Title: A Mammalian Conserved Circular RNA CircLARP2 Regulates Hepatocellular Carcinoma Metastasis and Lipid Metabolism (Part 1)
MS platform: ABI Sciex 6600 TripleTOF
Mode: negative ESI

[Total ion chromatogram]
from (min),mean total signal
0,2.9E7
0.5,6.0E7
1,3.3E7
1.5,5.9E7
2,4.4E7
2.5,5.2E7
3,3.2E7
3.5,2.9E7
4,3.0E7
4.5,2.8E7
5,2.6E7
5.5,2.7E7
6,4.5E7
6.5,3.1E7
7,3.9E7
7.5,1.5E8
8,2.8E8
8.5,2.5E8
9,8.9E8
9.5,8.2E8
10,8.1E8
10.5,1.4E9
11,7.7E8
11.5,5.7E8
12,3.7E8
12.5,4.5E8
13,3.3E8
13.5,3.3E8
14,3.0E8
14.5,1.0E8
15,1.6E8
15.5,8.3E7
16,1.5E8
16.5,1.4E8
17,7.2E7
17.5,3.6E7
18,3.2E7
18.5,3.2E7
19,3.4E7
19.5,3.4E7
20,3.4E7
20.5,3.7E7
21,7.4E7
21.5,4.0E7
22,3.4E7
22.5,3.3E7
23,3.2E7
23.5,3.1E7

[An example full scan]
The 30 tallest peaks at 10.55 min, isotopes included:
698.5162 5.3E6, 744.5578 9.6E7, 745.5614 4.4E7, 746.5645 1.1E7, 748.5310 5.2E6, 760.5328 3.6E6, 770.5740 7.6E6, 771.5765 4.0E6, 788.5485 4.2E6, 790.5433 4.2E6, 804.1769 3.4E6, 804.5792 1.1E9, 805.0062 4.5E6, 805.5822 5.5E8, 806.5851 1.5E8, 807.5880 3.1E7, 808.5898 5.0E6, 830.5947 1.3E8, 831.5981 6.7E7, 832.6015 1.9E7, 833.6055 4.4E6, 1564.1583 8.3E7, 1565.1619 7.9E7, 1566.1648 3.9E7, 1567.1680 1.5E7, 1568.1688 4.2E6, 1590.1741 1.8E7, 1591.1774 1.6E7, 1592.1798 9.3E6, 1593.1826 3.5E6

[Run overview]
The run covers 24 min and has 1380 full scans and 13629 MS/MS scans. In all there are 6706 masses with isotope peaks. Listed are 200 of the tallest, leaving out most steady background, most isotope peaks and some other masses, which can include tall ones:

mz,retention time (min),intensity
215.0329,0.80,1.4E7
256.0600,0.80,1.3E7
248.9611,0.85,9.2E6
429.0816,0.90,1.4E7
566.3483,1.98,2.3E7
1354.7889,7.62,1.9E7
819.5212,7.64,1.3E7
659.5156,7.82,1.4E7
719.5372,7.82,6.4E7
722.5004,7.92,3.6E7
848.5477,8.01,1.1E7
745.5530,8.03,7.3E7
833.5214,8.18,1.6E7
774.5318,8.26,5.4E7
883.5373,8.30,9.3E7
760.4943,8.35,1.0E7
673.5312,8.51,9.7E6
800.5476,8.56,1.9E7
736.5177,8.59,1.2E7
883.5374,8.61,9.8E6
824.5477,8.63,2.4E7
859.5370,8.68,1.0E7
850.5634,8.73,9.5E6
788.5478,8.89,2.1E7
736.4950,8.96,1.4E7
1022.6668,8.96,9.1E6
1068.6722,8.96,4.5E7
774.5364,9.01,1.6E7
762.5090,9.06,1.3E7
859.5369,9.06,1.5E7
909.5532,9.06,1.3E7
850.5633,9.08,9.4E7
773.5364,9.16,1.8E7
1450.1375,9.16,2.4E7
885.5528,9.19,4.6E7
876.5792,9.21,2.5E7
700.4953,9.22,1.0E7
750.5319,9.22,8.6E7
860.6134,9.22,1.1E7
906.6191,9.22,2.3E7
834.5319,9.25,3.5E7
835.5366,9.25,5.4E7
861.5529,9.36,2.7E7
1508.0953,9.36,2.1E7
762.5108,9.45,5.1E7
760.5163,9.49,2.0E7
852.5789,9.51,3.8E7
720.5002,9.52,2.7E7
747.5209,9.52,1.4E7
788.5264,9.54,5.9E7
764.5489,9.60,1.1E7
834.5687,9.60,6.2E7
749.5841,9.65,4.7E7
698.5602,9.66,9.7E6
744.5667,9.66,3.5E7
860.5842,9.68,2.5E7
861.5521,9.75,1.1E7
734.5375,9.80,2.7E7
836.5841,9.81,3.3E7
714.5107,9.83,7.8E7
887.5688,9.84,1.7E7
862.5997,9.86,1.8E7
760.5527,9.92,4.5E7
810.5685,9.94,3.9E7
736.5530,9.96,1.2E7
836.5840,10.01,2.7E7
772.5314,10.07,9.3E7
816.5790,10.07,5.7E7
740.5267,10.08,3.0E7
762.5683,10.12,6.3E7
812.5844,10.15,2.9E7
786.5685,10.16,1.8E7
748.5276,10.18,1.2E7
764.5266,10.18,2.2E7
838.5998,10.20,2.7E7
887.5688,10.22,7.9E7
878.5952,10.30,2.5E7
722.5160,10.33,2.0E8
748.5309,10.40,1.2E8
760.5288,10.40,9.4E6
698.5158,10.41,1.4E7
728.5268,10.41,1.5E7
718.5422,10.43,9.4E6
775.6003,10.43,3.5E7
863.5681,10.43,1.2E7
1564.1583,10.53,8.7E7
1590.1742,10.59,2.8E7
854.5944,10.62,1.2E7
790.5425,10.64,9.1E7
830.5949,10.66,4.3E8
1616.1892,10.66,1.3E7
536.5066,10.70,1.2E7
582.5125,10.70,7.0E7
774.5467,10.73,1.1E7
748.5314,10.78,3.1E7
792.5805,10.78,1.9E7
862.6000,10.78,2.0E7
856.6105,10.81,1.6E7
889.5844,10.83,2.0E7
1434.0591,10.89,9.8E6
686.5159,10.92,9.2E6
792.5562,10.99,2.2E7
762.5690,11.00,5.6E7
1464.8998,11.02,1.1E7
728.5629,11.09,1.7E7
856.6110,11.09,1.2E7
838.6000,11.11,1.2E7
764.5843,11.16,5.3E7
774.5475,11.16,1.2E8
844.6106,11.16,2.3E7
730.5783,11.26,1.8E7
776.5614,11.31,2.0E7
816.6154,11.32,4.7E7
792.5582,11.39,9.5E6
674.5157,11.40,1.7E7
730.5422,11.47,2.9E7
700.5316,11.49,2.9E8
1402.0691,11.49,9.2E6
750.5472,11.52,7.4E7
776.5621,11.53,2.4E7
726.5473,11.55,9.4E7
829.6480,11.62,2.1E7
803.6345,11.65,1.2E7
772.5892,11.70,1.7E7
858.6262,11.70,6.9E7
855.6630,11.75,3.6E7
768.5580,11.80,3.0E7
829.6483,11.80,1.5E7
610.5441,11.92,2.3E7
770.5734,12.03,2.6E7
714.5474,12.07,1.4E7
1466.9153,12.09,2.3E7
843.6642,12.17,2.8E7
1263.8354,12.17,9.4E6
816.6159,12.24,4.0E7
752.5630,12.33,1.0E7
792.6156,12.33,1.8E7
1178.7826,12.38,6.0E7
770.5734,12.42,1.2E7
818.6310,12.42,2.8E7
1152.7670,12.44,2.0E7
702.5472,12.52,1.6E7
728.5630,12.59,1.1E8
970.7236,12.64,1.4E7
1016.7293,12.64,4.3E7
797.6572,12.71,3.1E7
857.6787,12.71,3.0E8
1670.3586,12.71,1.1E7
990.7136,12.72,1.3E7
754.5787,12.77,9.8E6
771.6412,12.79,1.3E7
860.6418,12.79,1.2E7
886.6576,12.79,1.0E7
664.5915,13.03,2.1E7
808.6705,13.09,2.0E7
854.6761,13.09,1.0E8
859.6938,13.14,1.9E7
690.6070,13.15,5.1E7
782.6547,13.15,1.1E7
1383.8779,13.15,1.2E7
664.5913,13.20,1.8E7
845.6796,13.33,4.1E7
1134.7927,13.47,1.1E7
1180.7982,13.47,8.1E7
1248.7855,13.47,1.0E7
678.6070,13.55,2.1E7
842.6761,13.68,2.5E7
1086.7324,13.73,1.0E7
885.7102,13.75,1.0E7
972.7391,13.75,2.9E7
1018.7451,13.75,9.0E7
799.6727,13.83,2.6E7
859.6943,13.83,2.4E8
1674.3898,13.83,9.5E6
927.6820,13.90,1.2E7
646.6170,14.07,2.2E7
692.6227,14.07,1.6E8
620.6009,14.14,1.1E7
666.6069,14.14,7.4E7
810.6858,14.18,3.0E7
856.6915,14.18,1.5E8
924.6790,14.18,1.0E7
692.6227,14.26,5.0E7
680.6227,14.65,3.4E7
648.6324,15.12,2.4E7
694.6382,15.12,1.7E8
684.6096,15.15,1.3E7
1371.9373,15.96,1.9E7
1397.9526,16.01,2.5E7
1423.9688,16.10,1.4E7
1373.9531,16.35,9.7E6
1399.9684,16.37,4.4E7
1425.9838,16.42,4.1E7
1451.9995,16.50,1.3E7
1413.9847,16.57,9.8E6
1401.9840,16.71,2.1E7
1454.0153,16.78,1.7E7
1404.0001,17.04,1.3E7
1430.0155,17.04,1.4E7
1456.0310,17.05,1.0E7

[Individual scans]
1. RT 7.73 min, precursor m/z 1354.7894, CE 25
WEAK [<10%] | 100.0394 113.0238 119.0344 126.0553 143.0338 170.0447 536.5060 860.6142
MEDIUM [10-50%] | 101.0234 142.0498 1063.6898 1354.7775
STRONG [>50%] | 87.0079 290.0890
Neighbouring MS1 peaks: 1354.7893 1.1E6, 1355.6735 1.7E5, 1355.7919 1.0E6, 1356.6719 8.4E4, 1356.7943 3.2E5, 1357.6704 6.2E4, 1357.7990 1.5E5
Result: Peaks explained: 860.6142 C46H86NO13-, 290.0890 C11H16NO8-, 119.0344 C4H7O4-. Tentatively CCCCCCCCCCCCCC=CC(O)C(COC1OC(CO)C(OC2OC(CO)C(OC3OC(COC4(C(=O)O)CC(O)C(NC(C)=O)C(C(O)C(O)CO)O4)C(O)C(O)C3NC(C)=O)C(O)C2O)C(O)C1O)NC(=O)CCCCCCCCCCCCCCC or a related isomer (C65H117N3O26, [M-H]-). Likely class: Sphingolipids.

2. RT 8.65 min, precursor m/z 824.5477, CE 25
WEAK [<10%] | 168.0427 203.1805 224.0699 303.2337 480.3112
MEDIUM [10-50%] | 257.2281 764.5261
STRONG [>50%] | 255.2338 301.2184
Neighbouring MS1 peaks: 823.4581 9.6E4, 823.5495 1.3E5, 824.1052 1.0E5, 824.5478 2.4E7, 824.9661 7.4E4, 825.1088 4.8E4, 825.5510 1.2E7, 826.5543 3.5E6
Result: Fragments are those of a phosphatidylcholine. Mass fits PC 16:0_20:5, C44H78NO8P, as [M+HCOO]-. Chain lengths come from the fragments; sn-positions and double-bond positions are open.

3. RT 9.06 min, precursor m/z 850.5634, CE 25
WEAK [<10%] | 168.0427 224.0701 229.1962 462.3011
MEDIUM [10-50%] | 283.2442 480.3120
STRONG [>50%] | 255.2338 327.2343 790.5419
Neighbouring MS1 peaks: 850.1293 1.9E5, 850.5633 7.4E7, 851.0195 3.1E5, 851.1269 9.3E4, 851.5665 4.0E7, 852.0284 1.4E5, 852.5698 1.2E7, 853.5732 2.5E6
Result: Peaks explained: 790.5419 C45H77NO8P-, 327.2343 C22H31O2-, 283.2442 C21H31-, 255.2338 C16H31O2-. Lipid: PC 16:0_22:6 (C46H80NO8P, [M+HCOO]-). Double-bond positions are not determined.

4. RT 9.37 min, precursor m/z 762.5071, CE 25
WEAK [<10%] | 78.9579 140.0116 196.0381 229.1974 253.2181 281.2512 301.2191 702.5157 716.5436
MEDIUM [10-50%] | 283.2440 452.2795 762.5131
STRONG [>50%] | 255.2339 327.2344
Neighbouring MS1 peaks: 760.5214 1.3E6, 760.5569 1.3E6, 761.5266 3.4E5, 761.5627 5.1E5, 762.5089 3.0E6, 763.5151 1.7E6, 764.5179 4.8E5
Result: Assigned product ions: 452.2795 C21H43NO7P-, 327.2344 C22H31O2-, 283.2440 C21H31-, 255.2339 C16H31O2-. Lipid PE 38:6 (C43H74NO8P, [M-H]-); chains and positions are not fixed.

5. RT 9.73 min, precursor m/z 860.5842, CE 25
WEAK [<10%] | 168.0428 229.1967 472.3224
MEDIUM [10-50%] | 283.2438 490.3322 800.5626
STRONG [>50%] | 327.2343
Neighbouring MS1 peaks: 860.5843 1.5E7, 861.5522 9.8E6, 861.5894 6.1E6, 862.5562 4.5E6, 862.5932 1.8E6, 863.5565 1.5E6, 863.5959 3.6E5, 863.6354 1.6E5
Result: Peaks explained: 800.5626 C47H79NO7P-, 327.2343 C22H31O2-, 283.2438 C21H31-. Tentatively the lipid PC O-40:8 (C48H82NO7P, [M+HCOO]-).

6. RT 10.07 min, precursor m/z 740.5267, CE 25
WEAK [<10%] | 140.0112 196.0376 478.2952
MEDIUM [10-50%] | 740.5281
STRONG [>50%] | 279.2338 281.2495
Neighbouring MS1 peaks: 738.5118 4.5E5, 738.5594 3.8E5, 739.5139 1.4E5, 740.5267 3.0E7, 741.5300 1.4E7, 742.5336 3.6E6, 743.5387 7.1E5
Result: Assigned ions: 281.2495 C18H33O2-, 279.2338 C18H31O2-. Level 3: PE 18:1_18:2 | C41H76NO8P | [M-H]-.

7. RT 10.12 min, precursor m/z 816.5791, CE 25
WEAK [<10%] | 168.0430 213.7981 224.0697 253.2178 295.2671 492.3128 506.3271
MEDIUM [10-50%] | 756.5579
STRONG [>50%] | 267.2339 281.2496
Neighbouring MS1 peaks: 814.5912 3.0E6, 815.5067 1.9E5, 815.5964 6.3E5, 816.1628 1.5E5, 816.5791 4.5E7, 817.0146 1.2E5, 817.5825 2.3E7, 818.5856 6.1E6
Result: Assigned ions: 756.5579 C42H79NO8P-, 281.2496 C18H33O2-, 267.2339 C17H31O2-, 253.2178 C16H29O2-. PC 17:1_18:1, C43H82NO8P, [M+HCOO]-; phosphatidylcholine by its class-specific fragments. Chain lengths come from the fragments; sn-positions and double-bond positions are open.

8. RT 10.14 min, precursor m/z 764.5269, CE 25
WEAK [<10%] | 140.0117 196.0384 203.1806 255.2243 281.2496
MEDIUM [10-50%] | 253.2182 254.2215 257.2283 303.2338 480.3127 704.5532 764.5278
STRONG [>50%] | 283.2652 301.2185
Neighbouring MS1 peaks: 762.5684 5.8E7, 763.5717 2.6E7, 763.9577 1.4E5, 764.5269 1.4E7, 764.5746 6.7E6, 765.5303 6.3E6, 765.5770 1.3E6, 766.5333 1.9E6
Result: Fragments: 301.2185 C20H29O2-, 283.2652 C18H35O2-, 253.2182 C16H29O2-. phosphatidylethanolamine; PE 18:0_20:5; C43H76NO8P; [M-H]-. Chain lengths come from the fragments; sn-positions and double-bond positions are open.

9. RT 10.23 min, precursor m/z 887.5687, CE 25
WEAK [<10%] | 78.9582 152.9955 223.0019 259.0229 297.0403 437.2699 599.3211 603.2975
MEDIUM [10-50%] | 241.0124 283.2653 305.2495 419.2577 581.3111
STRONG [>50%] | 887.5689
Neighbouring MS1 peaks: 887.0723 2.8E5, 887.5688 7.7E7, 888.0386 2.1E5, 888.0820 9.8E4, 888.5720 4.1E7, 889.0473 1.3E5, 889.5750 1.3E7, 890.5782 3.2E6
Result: Assigned ions: 581.3111 C27H50O11P-, 419.2577 C21H40O6P-, 305.2495 C20H33O2-, 283.2653 C18H35O2-, 241.0124 C6H10O8P-, 152.9955 C3H6O5P-. Level 3: PI 18:0_20:3 | C47H85O13P | [M-H]-. Chain lengths come from the fragments; sn-positions and double-bond positions are open.

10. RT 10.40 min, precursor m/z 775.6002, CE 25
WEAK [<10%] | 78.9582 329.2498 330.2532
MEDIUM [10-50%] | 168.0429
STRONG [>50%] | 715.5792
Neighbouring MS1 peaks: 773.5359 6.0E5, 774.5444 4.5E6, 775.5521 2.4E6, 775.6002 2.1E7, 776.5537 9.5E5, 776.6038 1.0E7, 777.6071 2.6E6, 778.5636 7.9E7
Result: Assigned product ions: 715.5792 C40H80N2O6P-, 329.2498 C22H33O2-, 168.0429 C4H11NO4P-. SM 36:1;O2, C41H83N2O6P, [M+HCOO]-; sphingomyelin by its class-specific fragments.

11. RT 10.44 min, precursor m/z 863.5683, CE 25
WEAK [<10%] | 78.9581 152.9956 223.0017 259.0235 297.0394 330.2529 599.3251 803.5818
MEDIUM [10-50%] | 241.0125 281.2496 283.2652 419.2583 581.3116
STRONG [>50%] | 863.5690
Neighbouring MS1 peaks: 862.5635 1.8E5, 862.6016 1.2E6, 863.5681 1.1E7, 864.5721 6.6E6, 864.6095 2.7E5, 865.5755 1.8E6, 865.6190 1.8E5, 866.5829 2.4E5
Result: Fragment formulas: 419.2583 C21H40O6P-, 283.2652 C18H35O2-, 281.2496 C18H33O2-, 241.0125 C6H10O8P-. PI 18:0_18:1, C45H85O13P, [M-H]-; phosphatidylinositol by its class-specific fragments.

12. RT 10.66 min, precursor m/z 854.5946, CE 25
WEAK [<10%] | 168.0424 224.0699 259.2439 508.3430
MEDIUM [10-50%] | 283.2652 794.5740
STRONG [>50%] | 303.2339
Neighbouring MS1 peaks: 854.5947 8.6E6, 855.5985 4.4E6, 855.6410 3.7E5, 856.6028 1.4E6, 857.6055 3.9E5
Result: Assigned product ions: 794.5740 C45H81NO8P-, 508.3430 C25H51NO7P-, 303.2339 C20H31O2-, 283.2652 C18H35O2-, 259.2439 C19H31-. [M+HCOO]- of PC 18:0_20:4, C46H84NO8P (rule-based lipid annotation). Chain lengths come from the fragments; sn-positions and double-bond positions are open.

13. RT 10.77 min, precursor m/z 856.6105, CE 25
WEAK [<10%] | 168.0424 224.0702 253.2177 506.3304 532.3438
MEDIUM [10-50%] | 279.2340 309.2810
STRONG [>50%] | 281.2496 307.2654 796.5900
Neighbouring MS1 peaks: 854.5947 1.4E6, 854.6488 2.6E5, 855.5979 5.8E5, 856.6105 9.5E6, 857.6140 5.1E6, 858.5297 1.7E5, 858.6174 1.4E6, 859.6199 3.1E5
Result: Assigned product ions: 796.5900 C45H83NO8P-, 309.2810 C20H37O2-, 307.2654 C20H35O2-, 281.2496 C18H33O2-, 279.2340 C18H31O2-. [M+HCOO]- of PC 18:1_20:2, C46H86NO8P (rule-based lipid annotation). Double-bond positions are not determined.

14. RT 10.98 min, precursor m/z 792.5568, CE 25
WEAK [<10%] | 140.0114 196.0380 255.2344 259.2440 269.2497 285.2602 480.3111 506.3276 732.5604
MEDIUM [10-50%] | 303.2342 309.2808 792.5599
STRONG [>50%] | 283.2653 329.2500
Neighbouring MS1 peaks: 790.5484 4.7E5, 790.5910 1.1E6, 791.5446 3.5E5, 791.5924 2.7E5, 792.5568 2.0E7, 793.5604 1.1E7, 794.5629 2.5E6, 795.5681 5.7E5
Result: Peaks explained: 480.3111 C23H47NO7P-, 329.2500 C22H33O2-, 309.2808 C20H37O2-, 303.2342 C20H31O2-, 285.2602 C21H33-, 283.2653 C18H35O2-. Lipid: PE 18:0_22:5 (C45H80NO8P, [M-H]-).

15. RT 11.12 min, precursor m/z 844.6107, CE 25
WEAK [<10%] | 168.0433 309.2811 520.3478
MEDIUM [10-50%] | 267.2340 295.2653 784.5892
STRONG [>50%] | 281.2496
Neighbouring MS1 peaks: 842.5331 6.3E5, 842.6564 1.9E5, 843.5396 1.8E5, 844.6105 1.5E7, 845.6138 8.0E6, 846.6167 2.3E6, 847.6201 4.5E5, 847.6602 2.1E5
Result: Peaks explained: 784.5892 C44H83NO8P-, 295.2653 C19H35O2-, 281.2496 C18H33O2-. Fragments are those of a phosphatidylcholine. Mass fits PC 18:1_19:1, C45H86NO8P, as [M+HCOO]-.

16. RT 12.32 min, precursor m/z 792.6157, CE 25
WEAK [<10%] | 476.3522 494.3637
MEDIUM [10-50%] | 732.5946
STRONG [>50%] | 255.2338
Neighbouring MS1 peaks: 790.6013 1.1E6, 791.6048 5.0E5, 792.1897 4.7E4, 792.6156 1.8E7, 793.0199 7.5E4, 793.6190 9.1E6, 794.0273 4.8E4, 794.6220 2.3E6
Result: Assigned ions: 732.5946 C41H83NO7P-, 494.3637 C25H53NO6P-, 255.2338 C16H31O2-. Tentatively the lipid PC O-34:0 (C42H86NO7P, [M+HCOO]-).

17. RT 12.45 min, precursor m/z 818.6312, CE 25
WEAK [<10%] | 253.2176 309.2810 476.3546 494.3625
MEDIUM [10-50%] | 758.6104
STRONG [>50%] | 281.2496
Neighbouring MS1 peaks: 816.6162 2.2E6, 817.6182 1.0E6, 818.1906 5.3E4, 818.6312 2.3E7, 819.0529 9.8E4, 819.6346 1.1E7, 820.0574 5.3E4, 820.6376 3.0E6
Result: Fragment formulas: 758.6104 C43H85NO7P-, 494.3625 C25H53NO6P-, 309.2810 C20H37O2-, 281.2496 C18H33O2-. Tentatively the lipid PC O-36:1 (C44H88NO7P, [M+HCOO]-).

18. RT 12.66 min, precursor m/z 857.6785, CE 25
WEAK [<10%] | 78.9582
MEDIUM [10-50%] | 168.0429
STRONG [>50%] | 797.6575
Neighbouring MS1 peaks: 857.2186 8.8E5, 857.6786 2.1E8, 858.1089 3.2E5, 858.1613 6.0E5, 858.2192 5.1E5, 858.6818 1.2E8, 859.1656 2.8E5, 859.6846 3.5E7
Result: Assigned ions: 797.6575 C46H90N2O6P-, 168.0429 C4H11NO4P-. Lipid SM 42:2;O2 (C47H93N2O6P, [M+HCOO]-); chains and positions are not fixed.

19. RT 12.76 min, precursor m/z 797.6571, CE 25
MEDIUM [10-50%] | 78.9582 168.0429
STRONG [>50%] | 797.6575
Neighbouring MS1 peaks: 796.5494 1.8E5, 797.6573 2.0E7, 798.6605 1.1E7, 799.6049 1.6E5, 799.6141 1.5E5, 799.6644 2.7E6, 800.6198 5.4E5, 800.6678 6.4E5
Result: Appears at about the same time as scan 18, whose fragments include this mass, so it may be a piece formed before the scan. Without that clue: Likely the lipid SM 41:2;O2 (C46H91N2O6P, [M-H]-).

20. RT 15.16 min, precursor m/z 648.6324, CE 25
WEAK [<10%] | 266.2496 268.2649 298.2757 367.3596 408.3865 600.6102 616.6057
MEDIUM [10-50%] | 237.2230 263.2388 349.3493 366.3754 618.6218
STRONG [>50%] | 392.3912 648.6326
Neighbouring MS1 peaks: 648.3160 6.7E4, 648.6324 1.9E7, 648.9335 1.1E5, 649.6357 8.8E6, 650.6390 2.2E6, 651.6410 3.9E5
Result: Fragments: 392.3912 C26H50NO-, 367.3596 C24H47O2-, 366.3754 C24H48NO-, 349.3493 C24H45O-, 263.2388 C18H31O-, 237.2230 C16H29O-. Lipid Cer 42:1;O2 (C42H83NO3, [M-H]-), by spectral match. Sum composition; the individual chains are not resolved.

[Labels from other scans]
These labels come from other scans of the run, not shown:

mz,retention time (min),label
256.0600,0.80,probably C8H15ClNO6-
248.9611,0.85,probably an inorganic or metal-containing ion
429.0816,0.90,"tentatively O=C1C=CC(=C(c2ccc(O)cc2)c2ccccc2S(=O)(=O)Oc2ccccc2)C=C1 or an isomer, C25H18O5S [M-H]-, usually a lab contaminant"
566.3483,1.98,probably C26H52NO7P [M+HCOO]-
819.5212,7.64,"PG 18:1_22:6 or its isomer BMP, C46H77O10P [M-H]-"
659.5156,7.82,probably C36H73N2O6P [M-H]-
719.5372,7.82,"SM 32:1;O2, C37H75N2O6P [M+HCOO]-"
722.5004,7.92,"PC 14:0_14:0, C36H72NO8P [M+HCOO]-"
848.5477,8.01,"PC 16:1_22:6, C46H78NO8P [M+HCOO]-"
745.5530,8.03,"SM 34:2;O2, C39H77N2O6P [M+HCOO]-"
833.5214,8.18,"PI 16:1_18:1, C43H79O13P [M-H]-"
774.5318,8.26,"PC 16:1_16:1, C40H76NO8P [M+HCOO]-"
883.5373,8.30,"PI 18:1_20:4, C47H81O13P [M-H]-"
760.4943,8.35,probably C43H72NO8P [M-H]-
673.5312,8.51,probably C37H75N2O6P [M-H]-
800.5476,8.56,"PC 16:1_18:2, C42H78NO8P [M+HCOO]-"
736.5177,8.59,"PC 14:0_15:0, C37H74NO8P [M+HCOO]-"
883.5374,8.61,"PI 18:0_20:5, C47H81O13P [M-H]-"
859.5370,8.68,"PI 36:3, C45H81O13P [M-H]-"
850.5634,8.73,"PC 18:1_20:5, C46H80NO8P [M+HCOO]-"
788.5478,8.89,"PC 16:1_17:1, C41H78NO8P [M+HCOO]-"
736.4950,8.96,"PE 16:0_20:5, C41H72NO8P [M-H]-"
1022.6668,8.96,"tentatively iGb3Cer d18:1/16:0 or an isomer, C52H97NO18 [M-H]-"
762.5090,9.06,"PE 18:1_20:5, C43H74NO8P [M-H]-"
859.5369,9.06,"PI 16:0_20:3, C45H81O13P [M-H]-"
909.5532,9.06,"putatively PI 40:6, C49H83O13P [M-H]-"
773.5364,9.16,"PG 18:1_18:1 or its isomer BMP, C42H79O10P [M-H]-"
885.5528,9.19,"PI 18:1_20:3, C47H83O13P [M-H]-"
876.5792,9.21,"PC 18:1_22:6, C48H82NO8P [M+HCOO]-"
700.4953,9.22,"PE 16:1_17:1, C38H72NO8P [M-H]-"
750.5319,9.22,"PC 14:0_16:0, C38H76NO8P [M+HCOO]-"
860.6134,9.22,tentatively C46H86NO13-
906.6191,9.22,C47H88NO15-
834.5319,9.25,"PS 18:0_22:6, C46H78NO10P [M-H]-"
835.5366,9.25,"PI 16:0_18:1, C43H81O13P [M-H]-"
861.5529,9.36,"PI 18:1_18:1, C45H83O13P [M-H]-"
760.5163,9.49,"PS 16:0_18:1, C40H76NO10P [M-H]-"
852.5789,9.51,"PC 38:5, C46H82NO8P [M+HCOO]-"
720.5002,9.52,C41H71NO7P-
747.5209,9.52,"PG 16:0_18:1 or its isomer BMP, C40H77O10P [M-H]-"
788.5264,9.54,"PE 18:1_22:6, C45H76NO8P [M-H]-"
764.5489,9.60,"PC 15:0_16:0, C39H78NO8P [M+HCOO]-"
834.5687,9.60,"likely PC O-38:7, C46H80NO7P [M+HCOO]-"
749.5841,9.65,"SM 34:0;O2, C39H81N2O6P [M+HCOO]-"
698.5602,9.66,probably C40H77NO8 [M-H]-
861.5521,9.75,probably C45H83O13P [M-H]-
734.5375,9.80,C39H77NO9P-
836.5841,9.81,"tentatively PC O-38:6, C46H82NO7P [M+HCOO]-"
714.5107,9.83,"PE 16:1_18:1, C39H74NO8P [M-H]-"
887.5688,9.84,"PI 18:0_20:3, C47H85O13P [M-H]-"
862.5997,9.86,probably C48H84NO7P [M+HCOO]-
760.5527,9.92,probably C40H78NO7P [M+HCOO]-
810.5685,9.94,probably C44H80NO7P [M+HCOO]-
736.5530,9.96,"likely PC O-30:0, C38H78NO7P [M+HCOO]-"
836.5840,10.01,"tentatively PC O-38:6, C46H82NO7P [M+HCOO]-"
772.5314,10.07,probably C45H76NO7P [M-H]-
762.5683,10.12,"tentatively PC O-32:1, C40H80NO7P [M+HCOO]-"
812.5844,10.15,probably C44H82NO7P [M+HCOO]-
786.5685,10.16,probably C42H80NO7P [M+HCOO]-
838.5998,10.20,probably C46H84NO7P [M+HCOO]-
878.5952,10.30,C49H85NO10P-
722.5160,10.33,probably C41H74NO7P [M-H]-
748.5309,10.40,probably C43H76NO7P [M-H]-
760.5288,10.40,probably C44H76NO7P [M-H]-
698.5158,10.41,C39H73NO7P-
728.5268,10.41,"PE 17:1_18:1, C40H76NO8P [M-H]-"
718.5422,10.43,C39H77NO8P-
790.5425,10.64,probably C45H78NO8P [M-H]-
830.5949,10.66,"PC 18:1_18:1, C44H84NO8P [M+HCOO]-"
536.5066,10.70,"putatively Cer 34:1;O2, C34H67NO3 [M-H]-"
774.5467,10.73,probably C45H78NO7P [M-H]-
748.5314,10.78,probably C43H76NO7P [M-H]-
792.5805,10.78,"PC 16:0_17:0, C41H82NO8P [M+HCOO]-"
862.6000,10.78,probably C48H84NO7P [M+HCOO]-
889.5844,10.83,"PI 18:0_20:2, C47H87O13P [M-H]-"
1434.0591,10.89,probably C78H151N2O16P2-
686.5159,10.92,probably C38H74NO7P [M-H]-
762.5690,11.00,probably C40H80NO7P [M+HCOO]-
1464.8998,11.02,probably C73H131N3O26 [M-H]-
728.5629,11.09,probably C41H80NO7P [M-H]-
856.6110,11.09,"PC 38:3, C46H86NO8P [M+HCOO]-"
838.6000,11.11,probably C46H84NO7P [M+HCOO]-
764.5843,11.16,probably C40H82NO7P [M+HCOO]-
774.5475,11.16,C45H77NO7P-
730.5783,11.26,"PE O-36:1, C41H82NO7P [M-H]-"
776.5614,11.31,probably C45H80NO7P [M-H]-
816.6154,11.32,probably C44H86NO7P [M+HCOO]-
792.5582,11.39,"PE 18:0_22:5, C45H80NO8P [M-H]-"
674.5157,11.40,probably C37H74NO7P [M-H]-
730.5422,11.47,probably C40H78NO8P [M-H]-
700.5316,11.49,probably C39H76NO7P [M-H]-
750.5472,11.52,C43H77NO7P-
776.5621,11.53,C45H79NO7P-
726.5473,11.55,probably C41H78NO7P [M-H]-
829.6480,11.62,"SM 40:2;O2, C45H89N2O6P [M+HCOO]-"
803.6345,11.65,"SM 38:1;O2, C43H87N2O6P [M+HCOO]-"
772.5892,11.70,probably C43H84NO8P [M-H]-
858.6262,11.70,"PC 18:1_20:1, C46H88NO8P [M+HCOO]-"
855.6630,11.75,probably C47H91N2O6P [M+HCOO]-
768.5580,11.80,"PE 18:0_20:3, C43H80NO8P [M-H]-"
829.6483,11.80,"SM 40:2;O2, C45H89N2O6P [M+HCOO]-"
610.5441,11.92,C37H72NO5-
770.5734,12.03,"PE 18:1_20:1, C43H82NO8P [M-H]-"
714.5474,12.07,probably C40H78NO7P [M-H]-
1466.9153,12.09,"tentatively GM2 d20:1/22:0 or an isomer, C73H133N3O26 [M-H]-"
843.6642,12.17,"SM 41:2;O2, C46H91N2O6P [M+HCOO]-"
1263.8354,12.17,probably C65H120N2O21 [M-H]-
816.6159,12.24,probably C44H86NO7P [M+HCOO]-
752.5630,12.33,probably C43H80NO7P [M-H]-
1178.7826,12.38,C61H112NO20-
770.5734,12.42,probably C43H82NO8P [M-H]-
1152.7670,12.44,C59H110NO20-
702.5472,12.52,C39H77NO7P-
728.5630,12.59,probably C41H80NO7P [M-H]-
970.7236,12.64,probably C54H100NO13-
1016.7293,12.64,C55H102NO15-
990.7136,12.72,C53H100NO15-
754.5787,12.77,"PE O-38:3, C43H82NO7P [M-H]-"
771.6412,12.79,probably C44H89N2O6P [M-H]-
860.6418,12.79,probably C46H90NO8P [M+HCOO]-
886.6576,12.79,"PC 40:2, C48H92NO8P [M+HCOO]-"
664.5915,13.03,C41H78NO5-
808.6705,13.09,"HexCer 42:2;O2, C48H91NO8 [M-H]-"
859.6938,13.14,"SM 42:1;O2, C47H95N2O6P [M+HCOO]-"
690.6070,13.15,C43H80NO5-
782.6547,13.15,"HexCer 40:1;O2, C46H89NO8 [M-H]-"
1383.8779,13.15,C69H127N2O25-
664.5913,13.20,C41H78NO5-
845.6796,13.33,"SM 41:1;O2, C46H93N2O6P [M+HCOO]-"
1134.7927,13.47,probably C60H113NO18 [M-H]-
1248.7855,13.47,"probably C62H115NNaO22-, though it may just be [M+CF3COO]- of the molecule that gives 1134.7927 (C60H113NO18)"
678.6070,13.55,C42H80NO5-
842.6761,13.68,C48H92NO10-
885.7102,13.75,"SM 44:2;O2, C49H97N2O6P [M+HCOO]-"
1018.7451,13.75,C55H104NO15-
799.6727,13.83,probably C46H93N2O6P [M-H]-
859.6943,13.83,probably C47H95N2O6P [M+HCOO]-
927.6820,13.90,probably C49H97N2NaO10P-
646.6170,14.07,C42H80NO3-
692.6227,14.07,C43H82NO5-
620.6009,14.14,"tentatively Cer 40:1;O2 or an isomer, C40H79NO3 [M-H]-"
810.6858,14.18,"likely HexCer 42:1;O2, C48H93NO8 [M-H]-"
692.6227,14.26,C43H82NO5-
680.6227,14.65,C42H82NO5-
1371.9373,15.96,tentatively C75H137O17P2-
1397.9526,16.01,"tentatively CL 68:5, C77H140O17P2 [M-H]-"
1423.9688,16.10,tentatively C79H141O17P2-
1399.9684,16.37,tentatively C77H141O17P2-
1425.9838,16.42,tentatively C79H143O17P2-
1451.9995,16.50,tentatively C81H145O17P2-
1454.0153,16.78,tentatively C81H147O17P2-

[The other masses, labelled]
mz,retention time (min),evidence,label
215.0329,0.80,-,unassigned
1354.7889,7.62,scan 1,"tentatively CCCCCCCCCCCCCC=CC(O)C(COC1OC(CO)C(OC2OC(CO)C(OC3OC(COC4(C(=O)O)CC(O)C(NC(C)=O)C(C(O)C(O)CO)O4)C(O)C(O)C3NC(C)=O)C(O)C2O)C(O)C1O)NC(=O)CCCCCCCCCCCCCCC or an isomer, C65H117N3O26 [M-H]-"
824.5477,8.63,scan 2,"PC 16:0_20:5, C44H78NO8P [M+HCOO]-"
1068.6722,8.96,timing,probably [M+HCOO]- of the molecule that gives 1022.6668 (tentatively iGb3Cer d18:1/16:0 or an isomer)
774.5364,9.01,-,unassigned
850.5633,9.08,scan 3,"PC 16:0_22:6, C46H80NO8P [M+HCOO]-"
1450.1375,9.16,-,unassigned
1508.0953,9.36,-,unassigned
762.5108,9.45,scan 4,"PE 38:6, C43H74NO8P [M-H]-"
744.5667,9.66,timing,probably [M+HCOO]- of the molecule that gives 698.5602 (C40H77NO8)
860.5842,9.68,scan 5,"tentatively PC O-40:8, C48H82NO7P [M+HCOO]-"
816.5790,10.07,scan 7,"PC 17:1_18:1, C43H82NO8P [M+HCOO]-"
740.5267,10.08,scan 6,"PE 18:1_18:2, C41H76NO8P [M-H]-"
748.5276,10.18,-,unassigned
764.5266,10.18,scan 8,"PE 18:0_20:5, C43H76NO8P [M-H]-"
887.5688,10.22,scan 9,"PI 18:0_20:3, C47H85O13P [M-H]-"
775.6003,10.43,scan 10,"SM 36:1;O2, C41H83N2O6P [M+HCOO]-"
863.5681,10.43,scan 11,"PI 18:0_18:1, C45H85O13P [M-H]-"
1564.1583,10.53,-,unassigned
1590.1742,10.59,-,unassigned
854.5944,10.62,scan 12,"PC 18:0_20:4, C46H84NO8P [M+HCOO]-"
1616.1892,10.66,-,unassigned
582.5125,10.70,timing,probably [M+HCOO]- of the molecule that gives 536.5066 (putatively Cer 34:1;O2)
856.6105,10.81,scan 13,"PC 18:1_20:2, C46H86NO8P [M+HCOO]-"
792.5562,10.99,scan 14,"PE 18:0_22:5, C45H80NO8P [M-H]-"
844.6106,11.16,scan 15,"PC 18:1_19:1, C45H86NO8P [M+HCOO]-"
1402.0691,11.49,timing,probably [2M-H]- of the molecule that gives 700.5316 (C39H76NO7P)
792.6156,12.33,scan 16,"tentatively PC O-34:0, C42H86NO7P [M+HCOO]-"
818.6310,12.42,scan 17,"tentatively PC O-36:1, C44H88NO7P [M+HCOO]-"
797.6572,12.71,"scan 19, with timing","likely SM 41:2;O2, C46H91N2O6P [M-H]-, though it may just be an in-source fragment of the molecule that gives 857.6787 (SM 42:2;O2)"
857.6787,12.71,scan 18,"SM 42:2;O2, C47H93N2O6P [M+HCOO]-"
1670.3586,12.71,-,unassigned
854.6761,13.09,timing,probably [M+HCOO]- of the molecule that gives 808.6705 (HexCer 42:2;O2)
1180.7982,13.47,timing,probably [M+HCOO]- of the molecule that gives 1134.7927 (C60H113NO18)
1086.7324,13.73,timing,probably [M+HCOO+HCOONa]- of the molecule that gives 1018.7451 (C54H103NO13)
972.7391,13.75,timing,probably [M-H]- of the molecule that gives 1018.7451 (C54H103NO13)
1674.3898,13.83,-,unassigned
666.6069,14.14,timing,probably [M+HCOO]- of the molecule that gives 620.6009 (tentatively Cer 40:1;O2 or an isomer)
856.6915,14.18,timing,probably [M+HCOO]- of the molecule that gives 810.6858 (likely HexCer 42:1;O2)
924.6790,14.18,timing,probably [M+CF3COO]- of the molecule that gives 810.6858 (likely HexCer 42:1;O2)
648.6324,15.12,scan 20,"putatively Cer 42:1;O2, C42H83NO3 [M-H]-"
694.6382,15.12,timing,probably [M+HCOO]- of the molecule that gives 648.6324 (putatively Cer 42:1;O2)
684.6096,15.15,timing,probably [M+Cl]- of the molecule that gives 648.6324 (putatively Cer 42:1;O2)
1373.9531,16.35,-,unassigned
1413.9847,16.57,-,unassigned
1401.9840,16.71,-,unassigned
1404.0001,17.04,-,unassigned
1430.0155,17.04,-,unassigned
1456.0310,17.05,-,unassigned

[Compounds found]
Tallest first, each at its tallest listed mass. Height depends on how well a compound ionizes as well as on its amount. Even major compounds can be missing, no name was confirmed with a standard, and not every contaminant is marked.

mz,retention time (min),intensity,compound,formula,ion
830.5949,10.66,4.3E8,PC 18:1_18:1,C44H84NO8P,[M+HCOO]-
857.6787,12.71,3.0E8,SM 42:2;O2,C47H93N2O6P,[M+HCOO]-
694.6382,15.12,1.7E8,putatively Cer 42:1;O2,C42H83NO3,probably [M+HCOO]-
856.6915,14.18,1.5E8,likely HexCer 42:1;O2,C48H93NO8,probably [M+HCOO]-
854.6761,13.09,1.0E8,HexCer 42:2;O2,C48H91NO8,probably [M+HCOO]-
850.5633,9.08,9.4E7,PC 16:0_22:6,C46H80NO8P,[M+HCOO]-
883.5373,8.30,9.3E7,PI 18:1_20:4,C47H81O13P,[M-H]-
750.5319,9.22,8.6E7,PC 14:0_16:0,C38H76NO8P,[M+HCOO]-
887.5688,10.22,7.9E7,PI 18:0_20:3,C47H85O13P,[M-H]-
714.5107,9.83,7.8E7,PE 16:1_18:1,C39H74NO8P,[M-H]-
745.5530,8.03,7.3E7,SM 34:2;O2,C39H77N2O6P,[M+HCOO]-
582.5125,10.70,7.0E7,putatively Cer 34:1;O2,C34H67NO3,probably [M+HCOO]-
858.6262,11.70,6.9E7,PC 18:1_20:1,C46H88NO8P,[M+HCOO]-
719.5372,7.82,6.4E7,SM 32:1;O2,C37H75N2O6P,[M+HCOO]-
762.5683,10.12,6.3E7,tentatively PC O-32:1,C40H80NO7P,[M+HCOO]-
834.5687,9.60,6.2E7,likely PC O-38:7,C46H80NO7P,[M+HCOO]-
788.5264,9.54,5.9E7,PE 18:1_22:6,C45H76NO8P,[M-H]-
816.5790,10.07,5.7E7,PC 17:1_18:1,C43H82NO8P,[M+HCOO]-
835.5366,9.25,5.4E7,PI 16:0_18:1,C43H81O13P,[M-H]-
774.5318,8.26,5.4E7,PC 16:1_16:1,C40H76NO8P,[M+HCOO]-
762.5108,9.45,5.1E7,PE 38:6,C43H74NO8P,[M-H]-
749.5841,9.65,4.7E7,SM 34:0;O2,C39H81N2O6P,[M+HCOO]-
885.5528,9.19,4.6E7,PI 18:1_20:3,C47H83O13P,[M-H]-
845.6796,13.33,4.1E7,SM 41:1;O2,C46H93N2O6P,[M+HCOO]-
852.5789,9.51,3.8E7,PC 38:5,C46H82NO8P,[M+HCOO]-
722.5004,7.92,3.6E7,PC 14:0_14:0,C36H72NO8P,[M+HCOO]-
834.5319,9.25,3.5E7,PS 18:0_22:6,C46H78NO10P,[M-H]-
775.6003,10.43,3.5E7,SM 36:1;O2,C41H83N2O6P,[M+HCOO]-
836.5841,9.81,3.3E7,tentatively PC O-38:6,C46H82NO7P,[M+HCOO]-
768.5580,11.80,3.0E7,PE 18:0_20:3,C43H80NO8P,[M-H]-
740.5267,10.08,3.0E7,PE 18:1_18:2,C41H76NO8P,[M-H]-
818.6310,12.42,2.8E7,tentatively PC O-36:1,C44H88NO7P,[M+HCOO]-
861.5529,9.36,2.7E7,PI 18:1_18:1,C45H83O13P,[M-H]-
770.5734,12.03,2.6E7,PE 18:1_20:1,C43H82NO8P,[M-H]-
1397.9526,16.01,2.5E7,tentatively CL 68:5,C77H140O17P2,[M-H]-
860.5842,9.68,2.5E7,tentatively PC O-40:8,C48H82NO7P,[M+HCOO]-
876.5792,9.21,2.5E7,PC 18:1_22:6,C48H82NO8P,[M+HCOO]-
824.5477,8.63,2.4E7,PC 16:0_20:5,C44H78NO8P,[M+HCOO]-
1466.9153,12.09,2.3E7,tentatively GM2 d20:1/22:0 or an isomer,C73H133N3O26,[M-H]-
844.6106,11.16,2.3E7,PC 18:1_19:1,C45H86NO8P,[M+HCOO]-
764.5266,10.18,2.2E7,PE 18:0_20:5,C43H76NO8P,[M-H]-
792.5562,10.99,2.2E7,PE 18:0_22:5,C45H80NO8P,[M-H]-
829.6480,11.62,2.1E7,SM 40:2;O2,C45H89N2O6P,[M+HCOO]-
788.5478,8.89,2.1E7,PC 16:1_17:1,C41H78NO8P,[M+HCOO]-
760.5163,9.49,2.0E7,PS 16:0_18:1,C40H76NO10P,[M-H]-
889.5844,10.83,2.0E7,PI 18:0_20:2,C47H87O13P,[M-H]-
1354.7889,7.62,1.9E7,tentatively CCCCCCCCCCCCCC=CC(O)C(COC1OC(CO)C(OC2OC(CO)C(OC3OC(COC4(C(=O)O)CC(O)C(NC(C)=O)C(C(O)C(O)CO)O4)C(O)C(O)C3NC(C)=O)C(O)C2O)C(O)C1O)NC(=O)CCCCCCCCCCCCCCC or an isomer,C65H117N3O26,[M-H]-
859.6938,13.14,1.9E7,SM 42:1;O2,C47H95N2O6P,[M+HCOO]-
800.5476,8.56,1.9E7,PC 16:1_18:2,C42H78NO8P,[M+HCOO]-
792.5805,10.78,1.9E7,PC 16:0_17:0,C41H82NO8P,[M+HCOO]-
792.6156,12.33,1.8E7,tentatively PC O-34:0,C42H86NO7P,[M+HCOO]-
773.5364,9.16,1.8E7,PG 18:1_18:1 or its isomer BMP,C42H79O10P,[M-H]-
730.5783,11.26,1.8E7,PE O-36:1,C41H82NO7P,[M-H]-
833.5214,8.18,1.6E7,PI 16:1_18:1,C43H79O13P,[M-H]-
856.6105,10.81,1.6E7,PC 18:1_20:2,C46H86NO8P,[M+HCOO]-
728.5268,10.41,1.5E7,PE 17:1_18:1,C40H76NO8P,[M-H]-
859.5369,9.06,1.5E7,PI 16:0_20:3,C45H81O13P,[M-H]-
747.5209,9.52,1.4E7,PG 16:0_18:1 or its isomer BMP,C40H77O10P,[M-H]-
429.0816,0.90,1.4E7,"tentatively O=C1C=CC(=C(c2ccc(O)cc2)c2ccccc2S(=O)(=O)Oc2ccccc2)C=C1 or an isomer, usually a lab contaminant",C25H18O5S,[M-H]-
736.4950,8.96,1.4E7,PE 16:0_20:5,C41H72NO8P,[M-H]-
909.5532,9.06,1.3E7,putatively PI 40:6,C49H83O13P,[M-H]-
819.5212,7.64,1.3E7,PG 18:1_22:6 or its isomer BMP,C46H77O10P,[M-H]-
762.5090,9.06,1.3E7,PE 18:1_20:5,C43H74NO8P,[M-H]-
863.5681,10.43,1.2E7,PI 18:0_18:1,C45H85O13P,[M-H]-
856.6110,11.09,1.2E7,PC 38:3,C46H86NO8P,[M+HCOO]-
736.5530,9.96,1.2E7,likely PC O-30:0,C38H78NO7P,[M+HCOO]-
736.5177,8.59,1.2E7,PC 14:0_15:0,C37H74NO8P,[M+HCOO]-
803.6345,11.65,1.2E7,SM 38:1;O2,C43H87N2O6P,[M+HCOO]-
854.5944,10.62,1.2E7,PC 18:0_20:4,C46H84NO8P,[M+HCOO]-